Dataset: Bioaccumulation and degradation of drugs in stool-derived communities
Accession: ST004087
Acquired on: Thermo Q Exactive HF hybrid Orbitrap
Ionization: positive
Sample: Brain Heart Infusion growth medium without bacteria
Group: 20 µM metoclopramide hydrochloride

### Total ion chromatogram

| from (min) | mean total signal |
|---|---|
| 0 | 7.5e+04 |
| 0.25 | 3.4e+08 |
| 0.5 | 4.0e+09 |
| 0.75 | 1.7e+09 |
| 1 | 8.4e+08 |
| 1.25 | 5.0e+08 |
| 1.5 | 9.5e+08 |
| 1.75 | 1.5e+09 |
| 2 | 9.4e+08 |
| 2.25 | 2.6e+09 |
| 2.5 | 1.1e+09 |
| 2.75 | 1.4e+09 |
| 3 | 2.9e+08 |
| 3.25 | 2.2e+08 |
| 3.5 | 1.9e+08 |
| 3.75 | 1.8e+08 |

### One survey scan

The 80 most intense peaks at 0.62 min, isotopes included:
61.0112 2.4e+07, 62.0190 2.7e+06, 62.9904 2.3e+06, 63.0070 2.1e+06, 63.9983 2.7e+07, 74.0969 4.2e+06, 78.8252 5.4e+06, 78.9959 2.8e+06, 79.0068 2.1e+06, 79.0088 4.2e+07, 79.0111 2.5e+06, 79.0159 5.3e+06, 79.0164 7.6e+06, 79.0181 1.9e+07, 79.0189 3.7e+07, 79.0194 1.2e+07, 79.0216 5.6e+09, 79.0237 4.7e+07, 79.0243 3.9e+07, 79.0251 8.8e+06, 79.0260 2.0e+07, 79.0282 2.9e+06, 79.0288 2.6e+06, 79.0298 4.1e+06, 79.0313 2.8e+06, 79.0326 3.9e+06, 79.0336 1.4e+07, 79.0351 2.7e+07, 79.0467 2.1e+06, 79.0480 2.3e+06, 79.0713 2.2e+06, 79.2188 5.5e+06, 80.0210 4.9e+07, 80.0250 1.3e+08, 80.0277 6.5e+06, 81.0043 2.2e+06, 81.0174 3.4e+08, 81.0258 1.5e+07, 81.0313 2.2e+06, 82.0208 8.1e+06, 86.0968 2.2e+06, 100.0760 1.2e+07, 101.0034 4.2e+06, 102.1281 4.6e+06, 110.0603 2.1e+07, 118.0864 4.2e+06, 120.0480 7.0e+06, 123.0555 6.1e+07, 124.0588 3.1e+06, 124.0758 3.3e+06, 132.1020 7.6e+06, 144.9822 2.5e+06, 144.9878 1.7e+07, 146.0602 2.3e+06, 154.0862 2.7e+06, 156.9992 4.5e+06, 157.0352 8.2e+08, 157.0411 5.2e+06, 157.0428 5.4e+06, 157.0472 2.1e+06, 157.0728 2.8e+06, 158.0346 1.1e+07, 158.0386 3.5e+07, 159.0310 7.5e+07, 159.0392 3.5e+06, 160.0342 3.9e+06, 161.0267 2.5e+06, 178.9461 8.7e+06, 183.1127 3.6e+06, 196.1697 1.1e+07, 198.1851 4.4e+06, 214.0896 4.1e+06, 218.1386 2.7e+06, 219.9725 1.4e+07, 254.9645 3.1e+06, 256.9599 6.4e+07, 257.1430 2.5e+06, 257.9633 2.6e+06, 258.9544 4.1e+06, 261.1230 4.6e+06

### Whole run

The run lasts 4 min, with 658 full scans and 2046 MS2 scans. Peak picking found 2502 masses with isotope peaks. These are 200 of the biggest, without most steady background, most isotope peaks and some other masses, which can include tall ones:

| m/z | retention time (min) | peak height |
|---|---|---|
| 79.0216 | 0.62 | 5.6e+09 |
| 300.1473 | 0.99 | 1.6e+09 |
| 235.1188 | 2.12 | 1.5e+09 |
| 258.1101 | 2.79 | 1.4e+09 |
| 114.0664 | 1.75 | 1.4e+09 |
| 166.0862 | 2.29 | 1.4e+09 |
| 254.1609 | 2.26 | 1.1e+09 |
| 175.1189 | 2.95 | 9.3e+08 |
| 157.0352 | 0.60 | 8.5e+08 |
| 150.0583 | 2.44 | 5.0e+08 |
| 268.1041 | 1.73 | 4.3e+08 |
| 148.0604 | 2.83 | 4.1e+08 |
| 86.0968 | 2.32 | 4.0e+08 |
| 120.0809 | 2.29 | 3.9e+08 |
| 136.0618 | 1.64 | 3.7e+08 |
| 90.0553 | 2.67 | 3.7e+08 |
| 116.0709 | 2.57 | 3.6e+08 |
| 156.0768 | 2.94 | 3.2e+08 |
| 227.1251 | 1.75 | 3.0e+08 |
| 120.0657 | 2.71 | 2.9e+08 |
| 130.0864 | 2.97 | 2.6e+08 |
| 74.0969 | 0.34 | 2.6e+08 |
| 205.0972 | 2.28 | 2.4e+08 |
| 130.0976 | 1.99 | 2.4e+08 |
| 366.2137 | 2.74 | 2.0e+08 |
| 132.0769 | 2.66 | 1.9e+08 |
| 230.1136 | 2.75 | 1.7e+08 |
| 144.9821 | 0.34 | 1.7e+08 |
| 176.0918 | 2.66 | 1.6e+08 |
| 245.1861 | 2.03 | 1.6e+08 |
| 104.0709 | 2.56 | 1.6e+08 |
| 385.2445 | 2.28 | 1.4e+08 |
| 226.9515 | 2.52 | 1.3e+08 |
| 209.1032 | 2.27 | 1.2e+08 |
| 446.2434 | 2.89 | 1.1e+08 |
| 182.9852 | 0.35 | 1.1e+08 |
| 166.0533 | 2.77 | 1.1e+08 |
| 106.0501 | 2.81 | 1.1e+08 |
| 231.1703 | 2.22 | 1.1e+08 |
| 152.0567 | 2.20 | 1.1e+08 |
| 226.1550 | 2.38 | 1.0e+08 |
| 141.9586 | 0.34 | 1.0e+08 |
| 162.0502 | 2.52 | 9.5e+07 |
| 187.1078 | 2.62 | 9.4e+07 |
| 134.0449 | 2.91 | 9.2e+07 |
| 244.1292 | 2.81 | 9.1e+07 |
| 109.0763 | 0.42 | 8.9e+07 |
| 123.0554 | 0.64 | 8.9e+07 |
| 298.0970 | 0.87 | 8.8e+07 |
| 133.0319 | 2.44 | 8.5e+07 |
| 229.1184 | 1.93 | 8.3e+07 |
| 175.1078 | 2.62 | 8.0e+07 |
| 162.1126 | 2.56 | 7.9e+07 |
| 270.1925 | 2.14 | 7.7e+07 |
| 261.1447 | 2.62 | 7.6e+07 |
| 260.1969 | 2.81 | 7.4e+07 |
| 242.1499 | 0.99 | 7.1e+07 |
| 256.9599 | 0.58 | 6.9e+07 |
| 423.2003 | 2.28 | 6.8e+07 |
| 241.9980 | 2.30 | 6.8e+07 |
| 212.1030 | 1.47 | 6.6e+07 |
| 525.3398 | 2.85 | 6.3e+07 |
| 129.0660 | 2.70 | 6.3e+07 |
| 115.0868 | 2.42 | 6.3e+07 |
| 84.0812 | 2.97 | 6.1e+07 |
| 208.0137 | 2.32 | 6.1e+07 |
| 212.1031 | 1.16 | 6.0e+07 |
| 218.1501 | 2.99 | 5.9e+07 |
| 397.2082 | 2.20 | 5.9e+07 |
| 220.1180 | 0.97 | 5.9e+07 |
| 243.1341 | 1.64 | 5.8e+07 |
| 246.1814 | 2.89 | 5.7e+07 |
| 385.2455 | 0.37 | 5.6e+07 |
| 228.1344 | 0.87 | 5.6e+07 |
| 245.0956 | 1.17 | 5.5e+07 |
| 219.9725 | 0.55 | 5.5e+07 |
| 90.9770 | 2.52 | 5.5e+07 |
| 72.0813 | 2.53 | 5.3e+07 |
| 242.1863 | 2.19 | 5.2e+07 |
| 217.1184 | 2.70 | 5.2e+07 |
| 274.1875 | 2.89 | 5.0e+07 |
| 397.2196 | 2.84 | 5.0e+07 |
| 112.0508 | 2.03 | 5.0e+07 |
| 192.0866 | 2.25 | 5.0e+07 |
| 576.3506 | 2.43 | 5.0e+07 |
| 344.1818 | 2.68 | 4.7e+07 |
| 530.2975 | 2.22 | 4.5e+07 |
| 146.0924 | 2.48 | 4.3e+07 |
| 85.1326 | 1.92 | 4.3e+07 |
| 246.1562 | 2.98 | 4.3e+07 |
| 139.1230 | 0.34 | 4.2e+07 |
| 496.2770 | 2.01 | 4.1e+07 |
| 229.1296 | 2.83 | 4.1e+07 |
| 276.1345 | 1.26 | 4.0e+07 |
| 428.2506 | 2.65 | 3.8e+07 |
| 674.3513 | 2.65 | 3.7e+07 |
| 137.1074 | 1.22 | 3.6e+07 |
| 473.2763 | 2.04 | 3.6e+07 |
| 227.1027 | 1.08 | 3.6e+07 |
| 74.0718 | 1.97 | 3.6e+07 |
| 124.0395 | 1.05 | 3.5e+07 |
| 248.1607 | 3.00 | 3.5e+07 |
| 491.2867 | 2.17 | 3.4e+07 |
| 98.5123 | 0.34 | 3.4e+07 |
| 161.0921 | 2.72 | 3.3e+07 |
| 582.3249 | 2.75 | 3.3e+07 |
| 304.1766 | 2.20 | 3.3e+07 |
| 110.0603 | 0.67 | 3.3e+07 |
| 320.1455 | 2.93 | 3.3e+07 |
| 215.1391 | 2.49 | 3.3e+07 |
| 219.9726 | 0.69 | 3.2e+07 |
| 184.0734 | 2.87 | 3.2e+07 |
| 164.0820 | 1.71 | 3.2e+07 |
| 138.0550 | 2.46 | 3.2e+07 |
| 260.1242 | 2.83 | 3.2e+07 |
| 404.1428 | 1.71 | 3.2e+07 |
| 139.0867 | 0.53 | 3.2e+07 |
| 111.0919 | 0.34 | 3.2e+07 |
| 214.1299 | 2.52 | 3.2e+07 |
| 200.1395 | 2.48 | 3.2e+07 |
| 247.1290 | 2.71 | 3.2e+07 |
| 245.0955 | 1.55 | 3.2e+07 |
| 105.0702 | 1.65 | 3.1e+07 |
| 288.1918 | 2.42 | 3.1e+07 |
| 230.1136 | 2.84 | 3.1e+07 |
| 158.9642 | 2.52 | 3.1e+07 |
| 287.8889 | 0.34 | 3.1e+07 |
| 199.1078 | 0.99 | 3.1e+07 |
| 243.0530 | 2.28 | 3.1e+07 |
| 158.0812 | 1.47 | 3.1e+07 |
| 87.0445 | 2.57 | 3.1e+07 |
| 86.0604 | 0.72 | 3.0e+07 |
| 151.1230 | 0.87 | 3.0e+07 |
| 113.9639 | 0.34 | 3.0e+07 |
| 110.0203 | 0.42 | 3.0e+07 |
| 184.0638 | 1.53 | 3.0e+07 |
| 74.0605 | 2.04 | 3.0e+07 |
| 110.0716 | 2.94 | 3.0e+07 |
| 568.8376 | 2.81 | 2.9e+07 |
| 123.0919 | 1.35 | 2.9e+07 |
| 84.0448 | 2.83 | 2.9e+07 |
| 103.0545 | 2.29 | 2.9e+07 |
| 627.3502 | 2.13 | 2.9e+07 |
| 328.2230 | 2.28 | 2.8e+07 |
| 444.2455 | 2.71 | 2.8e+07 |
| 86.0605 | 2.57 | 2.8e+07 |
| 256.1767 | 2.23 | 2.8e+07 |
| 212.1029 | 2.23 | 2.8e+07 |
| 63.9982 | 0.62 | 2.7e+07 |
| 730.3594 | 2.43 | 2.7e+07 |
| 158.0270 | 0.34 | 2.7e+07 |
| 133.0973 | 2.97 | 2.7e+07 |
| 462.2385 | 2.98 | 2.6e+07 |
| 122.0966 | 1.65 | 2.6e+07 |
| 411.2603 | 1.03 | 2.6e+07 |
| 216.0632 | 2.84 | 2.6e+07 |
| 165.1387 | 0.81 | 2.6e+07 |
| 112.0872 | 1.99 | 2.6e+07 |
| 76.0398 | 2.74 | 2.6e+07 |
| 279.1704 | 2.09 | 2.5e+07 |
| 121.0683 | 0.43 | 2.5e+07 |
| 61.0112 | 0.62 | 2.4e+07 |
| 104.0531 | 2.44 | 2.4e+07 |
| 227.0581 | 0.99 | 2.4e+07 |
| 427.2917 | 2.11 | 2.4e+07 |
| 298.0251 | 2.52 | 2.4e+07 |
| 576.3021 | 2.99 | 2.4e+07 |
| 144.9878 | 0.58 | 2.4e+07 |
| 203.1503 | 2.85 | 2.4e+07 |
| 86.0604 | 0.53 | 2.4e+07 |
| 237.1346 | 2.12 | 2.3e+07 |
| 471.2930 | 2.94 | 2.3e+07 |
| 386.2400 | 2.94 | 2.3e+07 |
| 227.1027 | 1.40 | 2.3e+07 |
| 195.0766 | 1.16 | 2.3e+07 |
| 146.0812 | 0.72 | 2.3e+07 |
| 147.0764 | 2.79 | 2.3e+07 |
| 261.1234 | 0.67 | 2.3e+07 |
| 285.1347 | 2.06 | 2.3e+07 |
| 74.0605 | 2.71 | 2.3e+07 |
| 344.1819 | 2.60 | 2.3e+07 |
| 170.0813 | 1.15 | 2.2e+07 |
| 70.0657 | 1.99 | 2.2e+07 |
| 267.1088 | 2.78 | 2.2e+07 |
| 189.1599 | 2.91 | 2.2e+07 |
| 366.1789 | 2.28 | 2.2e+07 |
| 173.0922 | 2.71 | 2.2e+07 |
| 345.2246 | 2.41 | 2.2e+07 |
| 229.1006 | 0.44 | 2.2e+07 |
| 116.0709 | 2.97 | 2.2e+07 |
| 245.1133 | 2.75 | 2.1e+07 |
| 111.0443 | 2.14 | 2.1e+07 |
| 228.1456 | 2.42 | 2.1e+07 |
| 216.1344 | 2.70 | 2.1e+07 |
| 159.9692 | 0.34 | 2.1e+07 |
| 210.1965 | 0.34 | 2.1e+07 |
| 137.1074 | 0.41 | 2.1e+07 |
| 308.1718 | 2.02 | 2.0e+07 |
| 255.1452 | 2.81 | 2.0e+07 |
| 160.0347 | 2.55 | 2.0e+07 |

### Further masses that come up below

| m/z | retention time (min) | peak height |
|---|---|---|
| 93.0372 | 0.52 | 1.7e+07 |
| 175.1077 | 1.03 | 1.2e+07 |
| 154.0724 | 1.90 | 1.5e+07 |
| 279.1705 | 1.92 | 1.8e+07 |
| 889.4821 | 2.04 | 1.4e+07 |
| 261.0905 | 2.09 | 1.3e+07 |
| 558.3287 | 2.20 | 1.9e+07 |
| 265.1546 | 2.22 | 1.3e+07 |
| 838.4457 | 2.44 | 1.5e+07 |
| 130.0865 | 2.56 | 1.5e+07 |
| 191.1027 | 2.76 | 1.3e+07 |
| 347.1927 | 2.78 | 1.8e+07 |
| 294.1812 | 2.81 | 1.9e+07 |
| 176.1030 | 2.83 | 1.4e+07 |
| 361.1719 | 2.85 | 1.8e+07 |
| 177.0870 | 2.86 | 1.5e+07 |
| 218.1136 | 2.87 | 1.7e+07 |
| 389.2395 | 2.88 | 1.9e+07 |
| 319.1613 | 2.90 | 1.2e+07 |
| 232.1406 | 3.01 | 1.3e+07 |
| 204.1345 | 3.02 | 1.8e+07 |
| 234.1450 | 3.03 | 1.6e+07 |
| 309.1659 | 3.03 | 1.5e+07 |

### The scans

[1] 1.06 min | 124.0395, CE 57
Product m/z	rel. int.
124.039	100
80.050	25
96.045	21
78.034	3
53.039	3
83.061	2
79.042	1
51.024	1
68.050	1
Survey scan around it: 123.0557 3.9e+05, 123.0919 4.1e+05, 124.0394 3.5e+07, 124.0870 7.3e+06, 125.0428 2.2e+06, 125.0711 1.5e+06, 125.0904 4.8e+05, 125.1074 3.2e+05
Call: nicotinic acid, C6H5NO2, [M+H]+, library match (level 2). SMILES O=C(O)c1cccnc1 The spectrum does not separate it from Isonicotinic acid (O=C(O)c1ccncc1). Compound class: Organoheterocyclic compounds > Pyridines and derivatives.
Peaks: m/z 53.039 C4H5+ (loss of C2HNO2); m/z 68.050 C4H6N+ (loss of C2O2); m/z 78.034 C5H4N+ (loss of CH2O2); m/z 80.050 C5H6N+ (loss of CO2); m/z 96.045 C5H6NO+ (loss of CO); m/z 124.039 C6H6NO2+ (precursor)

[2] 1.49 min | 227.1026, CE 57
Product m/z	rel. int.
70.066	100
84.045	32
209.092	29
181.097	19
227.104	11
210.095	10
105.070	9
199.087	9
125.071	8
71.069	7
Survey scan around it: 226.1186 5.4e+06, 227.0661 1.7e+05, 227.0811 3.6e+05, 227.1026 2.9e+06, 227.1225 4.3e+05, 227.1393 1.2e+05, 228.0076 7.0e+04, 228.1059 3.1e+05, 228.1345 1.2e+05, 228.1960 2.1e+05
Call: [M+H]+ of C10H14N2O4; a weak lead is Cyclo(Pro-Glu), O=C(O)CCC1NC(=O)C2CCCN2C1=O or something close to it. Class: Carboxylic acids and derivatives.
Peaks: m/z 70.066 C4H8N+; m/z 84.045 C4H6NO+; m/z 105.070 C8H9+; m/z 125.071 C6H9N2O+; m/z 181.097 C9H13N2O2+ (loss of CH2O2); m/z 209.092 C10H13N2O3+ (loss of H2O); m/z 227.104 C10H15N2O4+ (precursor)

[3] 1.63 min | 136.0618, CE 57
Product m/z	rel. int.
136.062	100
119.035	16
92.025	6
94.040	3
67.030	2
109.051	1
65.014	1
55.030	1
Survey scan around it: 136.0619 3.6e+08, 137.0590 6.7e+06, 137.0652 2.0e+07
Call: Adenine, C5H5N5, [M+H]+, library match (level 2). SMILES Nc1nc[nH]c2ncnc1-2. Class: Organoheterocyclic compounds > Imidazopyrimidines.
Peaks: m/z 55.030 C2H3N2+ (loss of C3H3N3); m/z 65.014 C3HN2+ (loss of C2H5N3); m/z 67.030 C3H3N2+ (loss of C2H3N3); m/z 92.025 C4H2N3+ (loss of CH4N2); m/z 94.040 C4H4N3+ (loss of CH2N2); m/z 109.051 C4H5N4+ (loss of HCN); m/z 119.035 C5H3N4+ (loss of NH3); m/z 136.062 C5H6N5+ (precursor)

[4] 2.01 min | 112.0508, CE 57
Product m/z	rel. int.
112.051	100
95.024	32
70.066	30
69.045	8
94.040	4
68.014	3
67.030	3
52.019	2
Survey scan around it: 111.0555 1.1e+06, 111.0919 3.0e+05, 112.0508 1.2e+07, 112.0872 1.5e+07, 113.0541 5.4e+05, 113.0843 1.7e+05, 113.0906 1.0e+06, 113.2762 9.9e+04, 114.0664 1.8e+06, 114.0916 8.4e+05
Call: Likely Cytosine, N=c1ccnc(O)[nH]1 (C4H5N3O, [M+H]+). Class: Diazines. The spectrum may be mixed.
Peaks: m/z 52.019 C3H2N+ (loss of CH4N2O); m/z 67.030 C3H3N2+ (loss of CH3NO); m/z 68.014 C3H2NO+ (loss of CH4N2); m/z 69.045 C3H5N2+ (loss of HNCO); m/z 94.040 C4H4N3+ (loss of H2O); m/z 95.024 C4H3N2O+ (loss of NH3); m/z 112.051 C4H6N3O+ (precursor)
Structure candidates for C4H5N3O [M+H]+, most likely first: Cytosine, N=c1ccnc(O)[nH]1, p=0.81; not listed, p=0.19

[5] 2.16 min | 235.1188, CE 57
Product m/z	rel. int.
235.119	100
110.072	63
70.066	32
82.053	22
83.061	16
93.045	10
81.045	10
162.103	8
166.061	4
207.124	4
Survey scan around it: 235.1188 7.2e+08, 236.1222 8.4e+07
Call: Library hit: Cyclo(his-pro); C11H14N4O2; [M+H]+; O=C1NC(Cc2cnc[nH]2)C(=O)N2CCCC12.
Peaks: m/z 70.066 C4H8N+ pyrrolinium (proline/pyrrolidine immonium); m/z 81.045 C4H5N2+; m/z 83.061 C4H7N2+; m/z 93.045 C5H5N2+; m/z 110.072 C5H8N3+ histidine immonium; m/z 162.103 C9H12N3+ (loss of C2H3NO2); m/z 166.061 C7H8N3O2+ (loss of C4H7N); m/z 207.124 C10H15N4O+ (loss of CO); m/z 235.119 C11H15N4O2+ (precursor)

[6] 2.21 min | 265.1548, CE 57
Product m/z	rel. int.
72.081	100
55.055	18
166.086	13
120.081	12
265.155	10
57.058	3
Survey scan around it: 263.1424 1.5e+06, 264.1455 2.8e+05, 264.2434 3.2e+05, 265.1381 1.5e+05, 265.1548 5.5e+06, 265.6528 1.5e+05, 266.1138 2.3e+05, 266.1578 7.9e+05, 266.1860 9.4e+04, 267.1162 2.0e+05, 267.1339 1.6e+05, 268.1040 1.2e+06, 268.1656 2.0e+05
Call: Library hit: Valylphenylalanine; C14H20N2O3; [M+H]+; CC(C)C(N)C(=O)NC(Cc1ccccc1)C(=O)O. Compound class: Organic acids and derivatives / Carboxylic acids and derivatives.
Peaks: m/z 55.055 C4H7+; m/z 72.081 C4H10N+ valine immonium; m/z 120.081 C8H10N+ phenylalanine immonium; m/z 166.086 C9H12NO2+ (loss of C5H9NO); m/z 265.155 C14H21N2O3+ (precursor)

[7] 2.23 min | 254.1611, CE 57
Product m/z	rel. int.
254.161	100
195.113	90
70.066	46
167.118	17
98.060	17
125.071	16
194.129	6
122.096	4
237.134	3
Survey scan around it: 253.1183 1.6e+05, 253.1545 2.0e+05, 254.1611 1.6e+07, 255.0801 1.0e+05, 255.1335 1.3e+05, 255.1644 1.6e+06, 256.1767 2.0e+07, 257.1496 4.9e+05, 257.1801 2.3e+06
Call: [M+H]+ of C11H19N5O2; a weak lead is Verpacamide A, NC(N)=NCCCC1NC(=O)C2CCCN2C1=O or something close to it. Class: Carboxylic acids and derivatives.
Peaks: m/z 70.066 C4H8N+; m/z 98.060 C5H8NO+; m/z 125.071 C6H9N2O+; m/z 167.118 C9H15N2O+ (loss of C2H5N3O); m/z 194.129 C10H16N3O+ (loss of CH4N2O); m/z 195.113 C10H15N2O2+ (loss of CH5N3); m/z 254.161 C11H20N5O2+ (precursor)

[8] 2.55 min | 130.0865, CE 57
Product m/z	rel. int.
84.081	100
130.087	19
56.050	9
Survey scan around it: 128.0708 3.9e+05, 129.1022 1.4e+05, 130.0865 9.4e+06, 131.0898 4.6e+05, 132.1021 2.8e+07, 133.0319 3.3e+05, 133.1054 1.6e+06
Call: [M+H]+ of C6H11NO2; best candidate, uncertain: Pipecolic acid, O=C(O)C1CCCCN1. Class: Carboxylic acids and derivatives.
Peaks: m/z 56.050 C3H6N+ (loss of C3H6O2); m/z 84.081 C5H10N+ (loss of CH2O2); m/z 130.087 C6H12NO2+ (precursor)
Structure candidates for C6H11NO2 [M+H]+, most likely first: Pipecolic acid, O=C(O)C1CCCCN1, p=0.61; not listed, p=0.39

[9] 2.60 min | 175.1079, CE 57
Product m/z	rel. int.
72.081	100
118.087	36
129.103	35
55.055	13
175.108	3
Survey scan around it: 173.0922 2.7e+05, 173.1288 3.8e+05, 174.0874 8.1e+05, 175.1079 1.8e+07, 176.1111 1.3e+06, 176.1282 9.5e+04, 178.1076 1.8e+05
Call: [M+H]+ of Gly-Val (C7H14N2O3); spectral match. CC(C)C(N=C(O)CN)C(=O)O.
Peaks: m/z 55.055 C4H7+; m/z 72.081 C4H10N+ valine immonium; m/z 118.087 C5H12NO2+ (loss of C2H3NO); m/z 129.103 C6H13N2O+ (loss of CH2O2); m/z 175.108 C7H15N2O3+ (precursor)

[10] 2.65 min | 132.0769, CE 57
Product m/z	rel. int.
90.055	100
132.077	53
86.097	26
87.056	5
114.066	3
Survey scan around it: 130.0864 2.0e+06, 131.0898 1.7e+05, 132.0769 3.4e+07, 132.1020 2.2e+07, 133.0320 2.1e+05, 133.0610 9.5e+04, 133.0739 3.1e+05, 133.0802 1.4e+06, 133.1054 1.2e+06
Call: Likely Creatine, CN(CC(=O)O)C(=N)N (C4H9N3O2, [M+H]+). Class: Carboxylic acids and derivatives.
Peaks: m/z 87.056 C3H7N2O+ (loss of CH3NO); m/z 90.055 C3H8NO2+ (loss of CH2N2); m/z 132.077 C4H10N3O2+ (precursor)
Structure candidates for C4H9N3O2 [M+H]+, most likely first: Creatine, CN(CC(=O)O)C(=N)N, p=0.89; not listed, p=0.11

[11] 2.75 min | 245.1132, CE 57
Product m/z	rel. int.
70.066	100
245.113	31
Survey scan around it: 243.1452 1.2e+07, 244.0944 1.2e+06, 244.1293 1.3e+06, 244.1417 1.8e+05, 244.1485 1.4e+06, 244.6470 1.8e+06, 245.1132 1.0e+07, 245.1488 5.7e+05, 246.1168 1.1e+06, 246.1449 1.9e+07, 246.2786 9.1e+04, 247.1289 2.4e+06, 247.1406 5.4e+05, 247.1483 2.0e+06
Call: [M+H]+ of C10H16N2O5; probably Prolylglutamic acid, O=C(O)CCC(NC(=O)C1CCCN1)C(=O)O or a near isomer. Class: Carboxylic acids and derivatives.
Peaks: m/z 70.066 C4H8N+; m/z 245.113 C10H17N2O5+ (precursor)

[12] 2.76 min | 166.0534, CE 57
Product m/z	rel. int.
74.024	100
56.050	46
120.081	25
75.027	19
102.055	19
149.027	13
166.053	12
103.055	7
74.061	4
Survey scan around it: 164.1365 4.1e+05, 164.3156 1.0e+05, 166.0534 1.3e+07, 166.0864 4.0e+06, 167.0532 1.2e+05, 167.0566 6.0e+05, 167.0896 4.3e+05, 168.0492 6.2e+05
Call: [M+H]+ of Methionine sulfoxide (C5H11NO3S); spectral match. CS(=O)CCC(N)C(=O)O. Belongs to Carboxylic acids and derivatives.
Peaks: m/z 56.050 C3H6N+; m/z 74.024 C2H4NO2+ (loss of C3H8OS); m/z 74.061 C3H8NO+ (loss of C2H4O2S); m/z 102.055 C4H8NO2+ (loss of CH4OS); m/z 149.027 C5H9O3S+ (loss of NH3); m/z 166.053 C5H12NO3S+ (precursor)

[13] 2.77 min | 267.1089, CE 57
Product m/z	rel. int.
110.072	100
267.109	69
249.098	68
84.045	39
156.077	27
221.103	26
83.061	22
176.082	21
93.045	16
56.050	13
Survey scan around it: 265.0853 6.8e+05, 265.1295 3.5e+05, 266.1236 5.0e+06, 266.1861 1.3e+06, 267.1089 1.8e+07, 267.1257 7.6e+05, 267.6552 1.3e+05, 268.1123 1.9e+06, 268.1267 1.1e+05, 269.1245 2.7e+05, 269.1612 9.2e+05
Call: [M+H]+ of C11H14N4O4; a weak lead is O=C1CCC(C(=O)NC(Cc2cnc[nH]2)C(=O)O)N1 or something close to it. Class: Carboxylic acids and derivatives.
Peaks: m/z 56.050 C3H6N+; m/z 83.061 C4H7N2+; m/z 84.045 C4H6NO+; m/z 93.045 C5H5N2+; m/z 110.072 C5H8N3+; m/z 156.077 C6H10N3O2+; m/z 176.082 C9H10N3O+ (loss of C2H5NO3); m/z 221.103 C10H13N4O2+ (loss of CH2O2); m/z 249.098 C11H13N4O3+ (loss of H2O); m/z 267.109 C11H15N4O4+ (precursor)

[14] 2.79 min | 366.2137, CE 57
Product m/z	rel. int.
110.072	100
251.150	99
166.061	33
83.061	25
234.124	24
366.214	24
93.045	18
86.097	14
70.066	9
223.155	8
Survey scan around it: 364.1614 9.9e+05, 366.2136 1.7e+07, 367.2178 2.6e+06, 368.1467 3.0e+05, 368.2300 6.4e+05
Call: [M+H]+ of C17H27N5O4; a weak lead is CC(C)CC(N)C(=O)NC(Cc1cnc[nH]1)C(=O)N1CCCC1C(=O)O or something close to it.
Peaks: m/z 70.066 C4H8N+; m/z 83.061 C4H7N2+; m/z 86.097 C5H12N+; m/z 93.045 C5H5N2+; m/z 110.072 C5H8N3+; m/z 166.061 C7H8N3O2+; m/z 223.155 C11H19N4O+; m/z 234.124 C12H16N3O2+; m/z 251.150 C12H19N4O2+; m/z 366.214 C17H28N5O4+ (precursor)
Structure candidates for C17H27N5O4 [M+H]+, most likely first: CC(C)CC(N)C(=O)NC(Cc1cnc[nH]1)C(=O)N1CCCC1C(=O)O, p=0.39; CCC(C)C(N)C(=O)NC(Cc1cnc[nH]1)C(=O)N1CCCC1C(=O)O, p=0.17; not listed, p=0.44

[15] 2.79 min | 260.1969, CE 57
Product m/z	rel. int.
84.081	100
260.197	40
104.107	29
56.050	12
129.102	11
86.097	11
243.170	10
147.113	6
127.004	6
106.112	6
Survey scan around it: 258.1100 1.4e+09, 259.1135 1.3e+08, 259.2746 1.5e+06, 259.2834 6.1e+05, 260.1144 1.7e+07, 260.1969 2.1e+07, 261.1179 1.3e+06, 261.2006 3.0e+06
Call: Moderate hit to H-Lys-Leu-OH, CC(C)CC(NC(=O)C(N)CCCCN)C(=O)O; C12H25N3O3 as [M+H]+. The formula is firmer than the structure. (Carboxylic acids and derivatives).
Peaks: m/z 56.050 C3H6N+; m/z 84.081 C5H10N+; m/z 86.097 C5H12N+; m/z 129.102 C6H13N2O+; m/z 147.113 C6H15N2O2+; m/z 243.170 C12H23N2O3+ (loss of NH3); m/z 260.197 C12H26N3O3+ (precursor)

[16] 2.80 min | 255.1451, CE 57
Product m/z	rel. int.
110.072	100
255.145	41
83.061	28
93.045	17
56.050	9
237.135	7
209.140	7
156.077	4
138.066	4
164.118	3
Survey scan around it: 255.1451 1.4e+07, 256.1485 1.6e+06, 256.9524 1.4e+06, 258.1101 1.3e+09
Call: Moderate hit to histidyl-dl-valine, CC(C)C(NC(=O)C(N)Cc1cnc[nH]1)C(=O)O; C11H18N4O3 as [M+H]+. The formula is firmer than the structure. Class: Carboxylic acids and derivatives.
Peaks: m/z 83.061 C4H7N2+; m/z 93.045 C5H5N2+; m/z 110.072 C5H8N3+; m/z 138.066 C6H8N3O+; m/z 156.077 C6H10N3O2+ (loss of C5H9NO); m/z 164.118 C9H14N3+ (loss of C2H5NO3); m/z 209.140 C10H17N4O+ (loss of CH2O2); m/z 237.135 C11H17N4O2+ (loss of H2O); m/z 255.145 C11H19N4O3+ (precursor)

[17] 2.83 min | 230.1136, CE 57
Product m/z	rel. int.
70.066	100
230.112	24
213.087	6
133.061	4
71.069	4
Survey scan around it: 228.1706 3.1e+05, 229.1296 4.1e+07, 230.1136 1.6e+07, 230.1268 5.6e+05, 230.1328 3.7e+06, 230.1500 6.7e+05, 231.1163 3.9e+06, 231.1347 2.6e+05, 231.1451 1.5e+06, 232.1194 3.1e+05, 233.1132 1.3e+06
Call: [M+H]+ of C9H15N3O4; a weak lead is prolylasparagine, NC(=O)CC(NC(=O)C1CCCN1)C(=O)O or something close to it.
Peaks: m/z 70.066 C4H8N+; m/z 133.061 C4H9N2O3+ (loss of C5H7NO); m/z 213.087 C9H13N2O4+ (loss of NH3); m/z 230.112 C9H16N3O4+ (precursor)

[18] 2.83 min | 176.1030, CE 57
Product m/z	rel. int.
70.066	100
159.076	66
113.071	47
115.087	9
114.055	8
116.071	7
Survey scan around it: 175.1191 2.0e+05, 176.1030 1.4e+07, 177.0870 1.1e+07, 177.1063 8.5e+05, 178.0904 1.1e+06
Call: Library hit: Citrulline; C6H13N3O3; [M+H]+; NC(=O)NCCCC(N)C(=O)O.
Peaks: m/z 70.066 C4H8N+; m/z 113.071 C5H9N2O+ (loss of CH5NO2); m/z 114.055 C5H8NO2+ (loss of CH6N2O); m/z 115.087 C5H11N2O+ (loss of CH3NO2); m/z 116.071 C5H10NO2+ (loss of CH4N2O); m/z 159.076 C6H11N2O3+ (loss of NH3)

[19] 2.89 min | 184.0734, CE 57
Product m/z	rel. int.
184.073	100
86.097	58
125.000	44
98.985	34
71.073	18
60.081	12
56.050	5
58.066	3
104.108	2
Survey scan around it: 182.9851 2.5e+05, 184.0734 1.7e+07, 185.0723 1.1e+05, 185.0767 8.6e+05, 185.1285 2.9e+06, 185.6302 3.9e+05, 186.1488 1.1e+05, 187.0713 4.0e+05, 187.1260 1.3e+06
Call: Phosphocholine, C5H15NO4P, [M]+, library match (level 2). SMILES C[N+](C)(C)CCOP(=O)(O)O.
Peaks: m/z 56.050 C3H6N+; m/z 58.066 C3H8N+ dimethyliminium; m/z 60.081 C3H10N+ protonated trimethylamine; m/z 86.097 C5H12N+ (loss of H3PO4); m/z 98.985 H4O4P+ (loss of C5H11N); m/z 104.108 C5H14NO+ choline; m/z 125.000 C2H6O4P+ (loss of C3H9N); m/z 184.073 C5H15NO4P+ (precursor)

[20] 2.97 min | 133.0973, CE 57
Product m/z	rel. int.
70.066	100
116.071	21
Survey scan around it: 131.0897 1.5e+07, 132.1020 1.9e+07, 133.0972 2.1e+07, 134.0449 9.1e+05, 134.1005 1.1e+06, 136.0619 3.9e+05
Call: Likely Ornithine, NCCCC(N)C(=O)O (C5H12N2O2, [M+H]+). Class: Carboxylic acids and derivatives.
Peaks: m/z 70.066 C4H8N+ (loss of CH5NO2); m/z 116.071 C5H10NO2+ (loss of NH3)
Structure candidates for C5H12N2O2 [M+H]+, most likely first: Ornithine, NCCCC(N)C(=O)O, p=0.83; not listed, p=0.17

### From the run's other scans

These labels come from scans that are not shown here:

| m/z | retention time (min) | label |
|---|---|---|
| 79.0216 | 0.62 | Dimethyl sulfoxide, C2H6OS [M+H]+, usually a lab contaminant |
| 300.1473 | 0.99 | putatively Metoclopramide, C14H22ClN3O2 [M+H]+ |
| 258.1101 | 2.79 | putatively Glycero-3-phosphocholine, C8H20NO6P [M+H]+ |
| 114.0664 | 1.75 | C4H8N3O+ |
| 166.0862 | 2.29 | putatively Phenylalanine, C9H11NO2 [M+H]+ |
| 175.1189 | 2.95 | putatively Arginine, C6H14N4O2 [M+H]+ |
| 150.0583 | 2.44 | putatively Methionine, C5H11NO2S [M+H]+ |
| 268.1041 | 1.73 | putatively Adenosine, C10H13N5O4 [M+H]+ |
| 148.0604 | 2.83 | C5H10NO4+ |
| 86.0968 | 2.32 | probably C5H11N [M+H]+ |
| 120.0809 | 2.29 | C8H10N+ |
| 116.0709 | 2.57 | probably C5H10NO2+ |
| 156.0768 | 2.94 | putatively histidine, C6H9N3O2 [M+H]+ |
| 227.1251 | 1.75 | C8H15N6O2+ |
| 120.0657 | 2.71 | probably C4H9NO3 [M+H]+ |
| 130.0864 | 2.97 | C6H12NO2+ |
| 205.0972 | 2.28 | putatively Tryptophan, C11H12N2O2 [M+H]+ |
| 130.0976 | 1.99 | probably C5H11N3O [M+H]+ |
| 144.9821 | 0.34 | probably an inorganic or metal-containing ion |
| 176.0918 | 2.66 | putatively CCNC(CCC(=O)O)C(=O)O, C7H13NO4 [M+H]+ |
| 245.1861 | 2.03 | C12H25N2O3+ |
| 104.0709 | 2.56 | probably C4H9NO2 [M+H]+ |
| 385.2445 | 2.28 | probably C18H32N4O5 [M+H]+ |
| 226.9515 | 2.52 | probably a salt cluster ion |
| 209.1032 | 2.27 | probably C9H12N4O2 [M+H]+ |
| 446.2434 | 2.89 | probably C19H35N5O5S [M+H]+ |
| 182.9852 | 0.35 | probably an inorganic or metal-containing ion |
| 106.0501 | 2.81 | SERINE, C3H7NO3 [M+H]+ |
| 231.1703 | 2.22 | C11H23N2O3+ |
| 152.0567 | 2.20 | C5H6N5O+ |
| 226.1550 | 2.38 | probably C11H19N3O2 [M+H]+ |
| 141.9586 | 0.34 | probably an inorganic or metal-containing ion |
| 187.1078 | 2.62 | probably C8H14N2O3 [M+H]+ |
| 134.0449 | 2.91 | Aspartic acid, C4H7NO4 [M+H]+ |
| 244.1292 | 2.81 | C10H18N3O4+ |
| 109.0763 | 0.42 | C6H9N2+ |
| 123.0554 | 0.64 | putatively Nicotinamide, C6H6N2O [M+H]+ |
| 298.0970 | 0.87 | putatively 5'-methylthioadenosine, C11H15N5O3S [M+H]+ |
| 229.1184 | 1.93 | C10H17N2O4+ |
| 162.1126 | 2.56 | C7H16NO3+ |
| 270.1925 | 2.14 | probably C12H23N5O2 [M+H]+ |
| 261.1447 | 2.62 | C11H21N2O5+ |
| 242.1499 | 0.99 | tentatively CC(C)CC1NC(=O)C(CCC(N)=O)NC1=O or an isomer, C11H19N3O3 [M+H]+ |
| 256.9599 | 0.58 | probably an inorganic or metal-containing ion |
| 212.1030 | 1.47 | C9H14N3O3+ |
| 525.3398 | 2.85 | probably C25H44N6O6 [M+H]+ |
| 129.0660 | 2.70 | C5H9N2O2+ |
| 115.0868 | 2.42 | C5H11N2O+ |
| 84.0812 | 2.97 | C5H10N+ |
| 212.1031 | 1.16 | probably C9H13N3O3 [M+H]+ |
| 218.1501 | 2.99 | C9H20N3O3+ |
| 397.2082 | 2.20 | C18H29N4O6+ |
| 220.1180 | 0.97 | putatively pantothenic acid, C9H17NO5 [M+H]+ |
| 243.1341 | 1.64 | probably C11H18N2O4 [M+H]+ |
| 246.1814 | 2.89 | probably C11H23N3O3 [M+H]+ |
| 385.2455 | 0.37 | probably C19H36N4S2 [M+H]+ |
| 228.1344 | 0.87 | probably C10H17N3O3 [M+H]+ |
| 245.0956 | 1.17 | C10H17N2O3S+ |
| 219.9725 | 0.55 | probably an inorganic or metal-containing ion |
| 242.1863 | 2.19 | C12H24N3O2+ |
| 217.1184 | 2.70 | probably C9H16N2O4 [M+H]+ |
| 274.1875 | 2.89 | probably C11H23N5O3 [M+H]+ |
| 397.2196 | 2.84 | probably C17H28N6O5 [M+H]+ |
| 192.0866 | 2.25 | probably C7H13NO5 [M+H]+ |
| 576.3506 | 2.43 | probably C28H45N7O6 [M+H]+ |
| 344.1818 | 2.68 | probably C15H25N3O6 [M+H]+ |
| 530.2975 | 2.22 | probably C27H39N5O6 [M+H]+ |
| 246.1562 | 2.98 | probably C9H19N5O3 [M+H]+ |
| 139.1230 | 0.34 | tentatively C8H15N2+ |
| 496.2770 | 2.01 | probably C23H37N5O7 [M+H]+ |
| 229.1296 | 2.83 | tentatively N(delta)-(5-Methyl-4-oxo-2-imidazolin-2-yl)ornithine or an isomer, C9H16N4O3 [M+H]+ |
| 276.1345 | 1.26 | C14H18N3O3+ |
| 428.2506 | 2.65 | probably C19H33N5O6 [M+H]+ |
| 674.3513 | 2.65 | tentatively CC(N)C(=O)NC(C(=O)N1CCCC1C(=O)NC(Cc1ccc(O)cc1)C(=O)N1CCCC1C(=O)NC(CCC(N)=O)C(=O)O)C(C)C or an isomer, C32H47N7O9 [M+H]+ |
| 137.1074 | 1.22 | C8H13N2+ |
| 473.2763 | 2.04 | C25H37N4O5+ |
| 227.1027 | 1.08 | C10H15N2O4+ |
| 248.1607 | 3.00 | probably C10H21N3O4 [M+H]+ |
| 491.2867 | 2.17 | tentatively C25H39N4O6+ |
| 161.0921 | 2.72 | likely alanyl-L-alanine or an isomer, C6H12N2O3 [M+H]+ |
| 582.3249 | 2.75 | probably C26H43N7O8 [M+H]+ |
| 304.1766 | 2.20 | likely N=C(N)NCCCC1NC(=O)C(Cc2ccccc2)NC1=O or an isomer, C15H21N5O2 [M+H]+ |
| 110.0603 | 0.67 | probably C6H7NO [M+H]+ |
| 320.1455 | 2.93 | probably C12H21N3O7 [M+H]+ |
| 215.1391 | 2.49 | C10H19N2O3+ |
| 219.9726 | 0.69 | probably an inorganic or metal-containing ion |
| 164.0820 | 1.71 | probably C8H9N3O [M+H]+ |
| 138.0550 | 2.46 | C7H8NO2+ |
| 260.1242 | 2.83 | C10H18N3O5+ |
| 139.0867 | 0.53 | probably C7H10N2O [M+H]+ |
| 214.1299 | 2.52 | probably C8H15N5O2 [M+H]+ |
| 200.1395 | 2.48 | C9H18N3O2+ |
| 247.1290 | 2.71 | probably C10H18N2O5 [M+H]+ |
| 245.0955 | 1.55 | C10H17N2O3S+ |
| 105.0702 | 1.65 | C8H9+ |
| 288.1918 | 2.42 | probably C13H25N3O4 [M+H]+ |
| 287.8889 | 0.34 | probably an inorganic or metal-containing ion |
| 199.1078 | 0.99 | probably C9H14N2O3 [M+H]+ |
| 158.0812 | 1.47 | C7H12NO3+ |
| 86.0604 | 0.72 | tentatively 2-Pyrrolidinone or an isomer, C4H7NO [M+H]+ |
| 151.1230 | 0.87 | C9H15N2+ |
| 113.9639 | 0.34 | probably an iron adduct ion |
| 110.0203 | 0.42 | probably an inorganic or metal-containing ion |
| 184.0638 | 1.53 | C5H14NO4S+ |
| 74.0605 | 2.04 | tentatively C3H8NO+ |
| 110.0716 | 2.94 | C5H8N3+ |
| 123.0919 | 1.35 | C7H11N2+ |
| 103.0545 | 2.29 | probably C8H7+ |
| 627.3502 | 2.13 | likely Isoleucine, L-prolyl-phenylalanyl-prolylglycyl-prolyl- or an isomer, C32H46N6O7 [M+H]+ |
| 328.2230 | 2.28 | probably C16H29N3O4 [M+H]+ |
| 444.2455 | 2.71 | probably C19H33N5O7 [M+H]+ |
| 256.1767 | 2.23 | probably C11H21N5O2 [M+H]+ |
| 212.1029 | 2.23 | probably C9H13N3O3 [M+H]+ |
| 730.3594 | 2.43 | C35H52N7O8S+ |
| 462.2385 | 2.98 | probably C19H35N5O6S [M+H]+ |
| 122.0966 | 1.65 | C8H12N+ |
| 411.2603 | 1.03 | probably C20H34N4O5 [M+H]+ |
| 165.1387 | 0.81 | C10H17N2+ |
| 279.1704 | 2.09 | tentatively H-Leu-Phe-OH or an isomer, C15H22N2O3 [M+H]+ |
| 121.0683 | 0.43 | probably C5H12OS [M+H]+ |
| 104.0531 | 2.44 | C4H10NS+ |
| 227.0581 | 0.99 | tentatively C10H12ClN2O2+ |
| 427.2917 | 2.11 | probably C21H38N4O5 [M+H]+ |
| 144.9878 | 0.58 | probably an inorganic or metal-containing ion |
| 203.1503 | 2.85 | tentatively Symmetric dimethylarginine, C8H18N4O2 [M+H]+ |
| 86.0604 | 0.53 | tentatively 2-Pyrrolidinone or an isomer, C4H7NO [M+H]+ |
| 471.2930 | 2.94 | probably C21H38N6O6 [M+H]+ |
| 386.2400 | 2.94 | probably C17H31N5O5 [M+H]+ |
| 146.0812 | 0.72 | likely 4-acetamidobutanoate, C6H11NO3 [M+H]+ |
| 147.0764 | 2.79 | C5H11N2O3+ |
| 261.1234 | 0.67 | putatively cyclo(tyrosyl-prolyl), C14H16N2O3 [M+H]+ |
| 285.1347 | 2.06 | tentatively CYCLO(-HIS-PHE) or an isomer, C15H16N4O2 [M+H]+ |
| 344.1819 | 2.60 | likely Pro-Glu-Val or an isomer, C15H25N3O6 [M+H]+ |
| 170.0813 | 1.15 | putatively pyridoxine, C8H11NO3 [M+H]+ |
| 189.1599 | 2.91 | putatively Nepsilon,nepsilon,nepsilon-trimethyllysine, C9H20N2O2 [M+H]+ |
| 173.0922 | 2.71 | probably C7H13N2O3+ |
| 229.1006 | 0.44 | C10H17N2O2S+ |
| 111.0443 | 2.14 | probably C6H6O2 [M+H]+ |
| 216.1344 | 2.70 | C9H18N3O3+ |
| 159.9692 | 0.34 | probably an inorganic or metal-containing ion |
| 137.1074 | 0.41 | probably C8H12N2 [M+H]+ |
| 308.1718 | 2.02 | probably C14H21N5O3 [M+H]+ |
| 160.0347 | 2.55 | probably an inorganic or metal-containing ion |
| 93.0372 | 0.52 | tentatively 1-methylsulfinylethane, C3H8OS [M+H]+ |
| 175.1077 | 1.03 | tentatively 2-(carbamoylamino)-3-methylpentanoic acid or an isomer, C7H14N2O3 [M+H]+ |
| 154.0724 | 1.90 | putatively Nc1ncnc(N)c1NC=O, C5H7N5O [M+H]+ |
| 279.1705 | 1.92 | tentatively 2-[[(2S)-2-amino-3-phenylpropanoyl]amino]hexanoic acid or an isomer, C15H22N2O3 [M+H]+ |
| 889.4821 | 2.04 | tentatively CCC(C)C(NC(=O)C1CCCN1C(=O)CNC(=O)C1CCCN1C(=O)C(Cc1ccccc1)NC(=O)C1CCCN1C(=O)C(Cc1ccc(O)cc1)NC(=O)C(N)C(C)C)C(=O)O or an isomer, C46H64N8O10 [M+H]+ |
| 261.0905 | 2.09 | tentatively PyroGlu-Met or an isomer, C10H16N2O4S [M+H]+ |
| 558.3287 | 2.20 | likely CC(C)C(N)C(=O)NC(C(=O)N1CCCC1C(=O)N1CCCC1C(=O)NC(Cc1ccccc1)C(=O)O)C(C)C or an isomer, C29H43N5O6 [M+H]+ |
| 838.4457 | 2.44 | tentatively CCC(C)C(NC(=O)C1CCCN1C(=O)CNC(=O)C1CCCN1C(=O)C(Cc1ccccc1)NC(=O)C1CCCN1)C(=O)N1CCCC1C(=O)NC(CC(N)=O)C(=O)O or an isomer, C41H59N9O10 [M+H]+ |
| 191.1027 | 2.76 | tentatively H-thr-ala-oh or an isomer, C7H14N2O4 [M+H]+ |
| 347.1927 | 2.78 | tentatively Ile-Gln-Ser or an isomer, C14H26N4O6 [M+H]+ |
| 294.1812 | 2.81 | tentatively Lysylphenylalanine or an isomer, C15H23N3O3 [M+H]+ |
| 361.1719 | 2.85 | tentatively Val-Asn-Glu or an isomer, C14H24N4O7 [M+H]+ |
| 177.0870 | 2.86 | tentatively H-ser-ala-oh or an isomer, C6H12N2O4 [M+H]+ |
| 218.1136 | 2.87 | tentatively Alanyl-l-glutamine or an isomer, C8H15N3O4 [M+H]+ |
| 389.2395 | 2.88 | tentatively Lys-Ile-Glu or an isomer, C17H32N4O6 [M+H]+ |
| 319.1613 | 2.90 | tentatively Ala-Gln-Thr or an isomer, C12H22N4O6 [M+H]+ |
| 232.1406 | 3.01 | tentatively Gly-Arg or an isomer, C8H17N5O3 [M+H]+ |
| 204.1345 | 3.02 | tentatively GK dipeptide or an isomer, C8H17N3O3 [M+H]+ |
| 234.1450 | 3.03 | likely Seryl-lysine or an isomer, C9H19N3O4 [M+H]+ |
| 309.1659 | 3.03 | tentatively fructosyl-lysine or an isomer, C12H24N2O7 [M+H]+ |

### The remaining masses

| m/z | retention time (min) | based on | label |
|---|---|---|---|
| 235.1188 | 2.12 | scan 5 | putatively Cyclo(his-pro), C11H14N4O2 [M+H]+ |
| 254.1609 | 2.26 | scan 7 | tentatively Verpacamide A or an isomer, C11H19N5O2 [M+H]+ |
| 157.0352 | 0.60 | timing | probably [2M+H]+ of the molecule that gives 79.0216 (Dimethyl sulfoxide), usually a lab contaminant |
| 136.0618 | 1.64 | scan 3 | putatively Adenine, C5H5N5 [M+H]+ |
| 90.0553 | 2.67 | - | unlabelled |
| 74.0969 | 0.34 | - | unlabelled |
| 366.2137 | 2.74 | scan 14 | tentatively CC(C)CC(N)C(=O)NC(Cc1cnc[nH]1)C(=O)N1CCCC1C(=O)O or an isomer, C17H27N5O4 [M+H]+ |
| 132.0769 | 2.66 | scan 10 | likely Creatine, C4H9N3O2 [M+H]+ |
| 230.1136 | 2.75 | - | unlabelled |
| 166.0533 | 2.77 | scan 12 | putatively Methionine sulfoxide, C5H11NO3S [M+H]+ |
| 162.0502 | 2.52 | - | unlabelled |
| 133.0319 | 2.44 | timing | probably [M+H-NH3]+ of the molecule that gives 150.0583 (putatively Methionine) |
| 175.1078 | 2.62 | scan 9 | putatively Gly-Val, C7H14N2O3 [M+H]+ |
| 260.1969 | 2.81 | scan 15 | tentatively H-Lys-Leu-OH or an isomer, C12H25N3O3 [M+H]+ |
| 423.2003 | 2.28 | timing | probably [M+K]+ of the molecule that gives 385.2445 (C18H32N4O5) |
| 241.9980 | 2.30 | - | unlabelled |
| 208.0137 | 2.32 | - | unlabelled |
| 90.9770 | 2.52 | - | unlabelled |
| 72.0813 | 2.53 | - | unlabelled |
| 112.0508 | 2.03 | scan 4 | likely Cytosine, C4H5N3O [M+H]+ (the spectrum may be mixed) |
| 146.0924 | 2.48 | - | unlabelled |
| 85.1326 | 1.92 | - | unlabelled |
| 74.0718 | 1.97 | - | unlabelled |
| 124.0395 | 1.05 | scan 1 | putatively nicotinic acid or an isomer, C6H5NO2 [M+H]+ |
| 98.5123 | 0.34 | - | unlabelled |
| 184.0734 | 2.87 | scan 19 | putatively Phosphocholine, C5H15NO4P [M]+ |
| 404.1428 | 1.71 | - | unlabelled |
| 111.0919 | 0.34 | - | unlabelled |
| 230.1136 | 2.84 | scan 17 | tentatively prolylasparagine or an isomer, C9H15N3O4 [M+H]+ |
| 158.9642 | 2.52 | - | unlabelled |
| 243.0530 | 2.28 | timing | probably [M+K]+ of the molecule that gives 205.0972 (putatively Tryptophan) |
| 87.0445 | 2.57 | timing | probably [M+H-NH3]+ of the molecule that gives 104.0709 (C4H9NO2) |
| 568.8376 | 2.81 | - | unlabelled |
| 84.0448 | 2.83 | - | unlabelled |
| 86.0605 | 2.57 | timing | probably [M+H-H2O]+ of the molecule that gives 104.0709 (C4H9NO2) |
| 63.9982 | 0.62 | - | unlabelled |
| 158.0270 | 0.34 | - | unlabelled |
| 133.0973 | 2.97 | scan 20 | likely Ornithine, C5H12N2O2 [M+H]+ |
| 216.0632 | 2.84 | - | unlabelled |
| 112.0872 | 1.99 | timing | probably [M+H-H2O]+ of the molecule that gives 130.0976 (C5H11N3O) |
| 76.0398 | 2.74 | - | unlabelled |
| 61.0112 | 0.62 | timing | probably [M+H-H2O]+ of the molecule that gives 79.0216 (Dimethyl sulfoxide), usually a lab contaminant |
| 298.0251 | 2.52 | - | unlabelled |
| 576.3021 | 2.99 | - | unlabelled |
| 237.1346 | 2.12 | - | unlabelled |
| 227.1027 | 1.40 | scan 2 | tentatively Cyclo(Pro-Glu) or an isomer, C10H14N2O4 [M+H]+ |
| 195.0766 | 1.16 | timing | probably [M+H-NH3]+ of the molecule that gives 212.1031 (C9H13N3O3) |
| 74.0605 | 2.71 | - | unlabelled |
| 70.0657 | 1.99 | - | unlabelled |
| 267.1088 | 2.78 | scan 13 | tentatively O=C1CCC(C(=O)NC(Cc2cnc[nH]2)C(=O)O)N1 or an isomer, C11H14N4O4 [M+H]+ |
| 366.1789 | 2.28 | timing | probably [M+K]+ of the molecule that gives 328.2230 (C16H29N3O4) |
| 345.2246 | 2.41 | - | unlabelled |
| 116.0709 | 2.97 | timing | probably [M+H-NH3]+ of the molecule that gives 133.0973 (likely Ornithine) |
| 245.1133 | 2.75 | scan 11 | likely Prolylglutamic acid or an isomer, C10H16N2O5 [M+H]+ |
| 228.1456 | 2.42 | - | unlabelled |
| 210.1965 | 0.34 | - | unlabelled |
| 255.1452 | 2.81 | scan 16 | tentatively histidyl-dl-valine or an isomer, C11H18N4O3 [M+H]+ |
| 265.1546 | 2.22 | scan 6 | putatively Valylphenylalanine, C14H20N2O3 [M+H]+ |
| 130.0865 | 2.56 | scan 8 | tentatively Pipecolic acid, C6H11NO2 [M+H]+ |
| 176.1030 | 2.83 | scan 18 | putatively Citrulline, C6H13N3O3 [M+H]+ |

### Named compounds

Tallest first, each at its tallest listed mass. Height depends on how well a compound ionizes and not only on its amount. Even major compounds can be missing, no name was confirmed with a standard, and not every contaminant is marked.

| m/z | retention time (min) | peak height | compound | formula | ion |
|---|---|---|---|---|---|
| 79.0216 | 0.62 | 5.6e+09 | Dimethyl sulfoxide, usually a lab contaminant | C2H6OS | [M+H]+ |
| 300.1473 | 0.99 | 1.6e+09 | putatively Metoclopramide | C14H22ClN3O2 | [M+H]+ |
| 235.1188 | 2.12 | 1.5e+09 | putatively Cyclo(his-pro) | C11H14N4O2 | [M+H]+ |
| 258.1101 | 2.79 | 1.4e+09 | putatively Glycero-3-phosphocholine | C8H20NO6P | [M+H]+ |
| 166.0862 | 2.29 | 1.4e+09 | putatively Phenylalanine | C9H11NO2 | [M+H]+ |
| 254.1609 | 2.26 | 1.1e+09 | tentatively Verpacamide A or an isomer | C11H19N5O2 | [M+H]+ |
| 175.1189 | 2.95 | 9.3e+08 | putatively Arginine | C6H14N4O2 | [M+H]+ |
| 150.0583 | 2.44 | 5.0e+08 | putatively Methionine | C5H11NO2S | [M+H]+ |
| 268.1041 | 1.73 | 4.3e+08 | putatively Adenosine | C10H13N5O4 | [M+H]+ |
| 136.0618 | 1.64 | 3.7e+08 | putatively Adenine | C5H5N5 | [M+H]+ |
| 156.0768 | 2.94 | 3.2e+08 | putatively histidine | C6H9N3O2 | [M+H]+ |
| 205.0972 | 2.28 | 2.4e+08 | putatively Tryptophan | C11H12N2O2 | [M+H]+ |
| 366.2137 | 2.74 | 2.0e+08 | tentatively CC(C)CC(N)C(=O)NC(Cc1cnc[nH]1)C(=O)N1CCCC1C(=O)O or an isomer | C17H27N5O4 | [M+H]+ |
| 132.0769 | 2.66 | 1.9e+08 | likely Creatine | C4H9N3O2 | [M+H]+ |
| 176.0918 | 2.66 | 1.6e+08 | putatively CCNC(CCC(=O)O)C(=O)O | C7H13NO4 | [M+H]+ |
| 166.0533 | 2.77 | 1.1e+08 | putatively Methionine sulfoxide | C5H11NO3S | [M+H]+ |
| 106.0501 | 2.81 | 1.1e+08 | SERINE | C3H7NO3 | [M+H]+ |
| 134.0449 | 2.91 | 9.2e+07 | Aspartic acid | C4H7NO4 | [M+H]+ |
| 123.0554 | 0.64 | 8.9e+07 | putatively Nicotinamide | C6H6N2O | [M+H]+ |
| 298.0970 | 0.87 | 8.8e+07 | putatively 5'-methylthioadenosine | C11H15N5O3S | [M+H]+ |
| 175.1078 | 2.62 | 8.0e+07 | putatively Gly-Val | C7H14N2O3 | [M+H]+ |
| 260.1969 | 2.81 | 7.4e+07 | tentatively H-Lys-Leu-OH or an isomer | C12H25N3O3 | [M+H]+ |
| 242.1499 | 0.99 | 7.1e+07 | tentatively CC(C)CC1NC(=O)C(CCC(N)=O)NC1=O or an isomer | C11H19N3O3 | [M+H]+ |
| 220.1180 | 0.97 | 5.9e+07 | putatively pantothenic acid | C9H17NO5 | [M+H]+ |
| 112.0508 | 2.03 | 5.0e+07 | likely Cytosine (the spectrum may be mixed) | C4H5N3O | [M+H]+ |
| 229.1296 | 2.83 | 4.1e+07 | tentatively N(delta)-(5-Methyl-4-oxo-2-imidazolin-2-yl)ornithine or an isomer | C9H16N4O3 | [M+H]+ |
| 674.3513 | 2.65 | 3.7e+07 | tentatively CC(N)C(=O)NC(C(=O)N1CCCC1C(=O)NC(Cc1ccc(O)cc1)C(=O)N1CCCC1C(=O)NC(CCC(N)=O)C(=O)O)C(C)C or an isomer | C32H47N7O9 | [M+H]+ |
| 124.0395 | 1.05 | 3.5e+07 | putatively nicotinic acid or an isomer | C6H5NO2 | [M+H]+ |
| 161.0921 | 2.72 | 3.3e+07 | likely alanyl-L-alanine or an isomer | C6H12N2O3 | [M+H]+ |
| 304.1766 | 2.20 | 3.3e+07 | likely N=C(N)NCCCC1NC(=O)C(Cc2ccccc2)NC1=O or an isomer | C15H21N5O2 | [M+H]+ |
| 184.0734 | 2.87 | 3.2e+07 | putatively Phosphocholine | C5H15NO4P | [M]+ |
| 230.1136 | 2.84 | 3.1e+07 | tentatively prolylasparagine or an isomer | C9H15N3O4 | [M+H]+ |
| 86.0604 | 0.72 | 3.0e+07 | tentatively 2-Pyrrolidinone or an isomer | C4H7NO | [M+H]+ |
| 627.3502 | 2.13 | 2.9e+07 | likely Isoleucine, L-prolyl-phenylalanyl-prolylglycyl-prolyl- or an isomer | C32H46N6O7 | [M+H]+ |
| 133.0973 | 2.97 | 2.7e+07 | likely Ornithine | C5H12N2O2 | [M+H]+ |
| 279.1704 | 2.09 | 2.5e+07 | tentatively H-Leu-Phe-OH or an isomer | C15H22N2O3 | [M+H]+ |
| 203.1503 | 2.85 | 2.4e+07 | tentatively Symmetric dimethylarginine | C8H18N4O2 | [M+H]+ |
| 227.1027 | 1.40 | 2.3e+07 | tentatively Cyclo(Pro-Glu) or an isomer | C10H14N2O4 | [M+H]+ |
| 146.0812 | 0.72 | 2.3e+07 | likely 4-acetamidobutanoate | C6H11NO3 | [M+H]+ |
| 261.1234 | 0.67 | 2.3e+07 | putatively cyclo(tyrosyl-prolyl) | C14H16N2O3 | [M+H]+ |
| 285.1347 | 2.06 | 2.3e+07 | tentatively CYCLO(-HIS-PHE) or an isomer | C15H16N4O2 | [M+H]+ |
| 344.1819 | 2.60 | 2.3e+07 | likely Pro-Glu-Val or an isomer | C15H25N3O6 | [M+H]+ |
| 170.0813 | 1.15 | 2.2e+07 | putatively pyridoxine | C8H11NO3 | [M+H]+ |
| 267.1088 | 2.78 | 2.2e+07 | tentatively O=C1CCC(C(=O)NC(Cc2cnc[nH]2)C(=O)O)N1 or an isomer | C11H14N4O4 | [M+H]+ |
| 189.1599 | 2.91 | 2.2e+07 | putatively Nepsilon,nepsilon,nepsilon-trimethyllysine | C9H20N2O2 | [M+H]+ |
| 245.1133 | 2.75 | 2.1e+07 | likely Prolylglutamic acid or an isomer | C10H16N2O5 | [M+H]+ |
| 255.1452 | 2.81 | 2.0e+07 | tentatively histidyl-dl-valine or an isomer | C11H18N4O3 | [M+H]+ |
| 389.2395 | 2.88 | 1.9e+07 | tentatively Lys-Ile-Glu or an isomer | C17H32N4O6 | [M+H]+ |
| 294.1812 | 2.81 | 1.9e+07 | tentatively Lysylphenylalanine or an isomer | C15H23N3O3 | [M+H]+ |
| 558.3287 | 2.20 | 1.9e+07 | likely CC(C)C(N)C(=O)NC(C(=O)N1CCCC1C(=O)N1CCCC1C(=O)NC(Cc1ccccc1)C(=O)O)C(C)C or an isomer | C29H43N5O6 | [M+H]+ |
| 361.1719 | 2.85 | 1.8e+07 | tentatively Val-Asn-Glu or an isomer | C14H24N4O7 | [M+H]+ |
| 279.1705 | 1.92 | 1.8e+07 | tentatively 2-[[(2S)-2-amino-3-phenylpropanoyl]amino]hexanoic acid or an isomer | C15H22N2O3 | [M+H]+ |
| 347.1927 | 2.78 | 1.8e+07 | tentatively Ile-Gln-Ser or an isomer | C14H26N4O6 | [M+H]+ |
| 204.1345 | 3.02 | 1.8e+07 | tentatively GK dipeptide or an isomer | C8H17N3O3 | [M+H]+ |
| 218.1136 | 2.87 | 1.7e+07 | tentatively Alanyl-l-glutamine or an isomer | C8H15N3O4 | [M+H]+ |
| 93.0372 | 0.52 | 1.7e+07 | tentatively 1-methylsulfinylethane | C3H8OS | [M+H]+ |
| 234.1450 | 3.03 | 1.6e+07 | likely Seryl-lysine or an isomer | C9H19N3O4 | [M+H]+ |
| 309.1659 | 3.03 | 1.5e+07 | tentatively fructosyl-lysine or an isomer | C12H24N2O7 | [M+H]+ |
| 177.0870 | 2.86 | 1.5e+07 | tentatively H-ser-ala-oh or an isomer | C6H12N2O4 | [M+H]+ |
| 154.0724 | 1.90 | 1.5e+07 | putatively Nc1ncnc(N)c1NC=O | C5H7N5O | [M+H]+ |
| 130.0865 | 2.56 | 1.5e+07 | tentatively Pipecolic acid | C6H11NO2 | [M+H]+ |
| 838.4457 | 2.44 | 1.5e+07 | tentatively CCC(C)C(NC(=O)C1CCCN1C(=O)CNC(=O)C1CCCN1C(=O)C(Cc1ccccc1)NC(=O)C1CCCN1)C(=O)N1CCCC1C(=O)NC(CC(N)=O)C(=O)O or an isomer | C41H59N9O10 | [M+H]+ |
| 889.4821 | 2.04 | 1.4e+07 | tentatively CCC(C)C(NC(=O)C1CCCN1C(=O)CNC(=O)C1CCCN1C(=O)C(Cc1ccccc1)NC(=O)C1CCCN1C(=O)C(Cc1ccc(O)cc1)NC(=O)C(N)C(C)C)C(=O)O or an isomer | C46H64N8O10 | [M+H]+ |
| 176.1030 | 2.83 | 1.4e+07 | putatively Citrulline | C6H13N3O3 | [M+H]+ |
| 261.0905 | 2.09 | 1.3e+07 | tentatively PyroGlu-Met or an isomer | C10H16N2O4S | [M+H]+ |
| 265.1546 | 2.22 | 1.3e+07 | putatively Valylphenylalanine | C14H20N2O3 | [M+H]+ |
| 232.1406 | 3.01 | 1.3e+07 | tentatively Gly-Arg or an isomer | C8H17N5O3 | [M+H]+ |
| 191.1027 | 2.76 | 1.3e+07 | tentatively H-thr-ala-oh or an isomer | C7H14N2O4 | [M+H]+ |
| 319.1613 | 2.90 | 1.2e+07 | tentatively Ala-Gln-Thr or an isomer | C12H22N4O6 | [M+H]+ |
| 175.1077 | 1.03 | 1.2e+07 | tentatively 2-(carbamoylamino)-3-methylpentanoic acid or an isomer | C7H14N2O3 | [M+H]+ |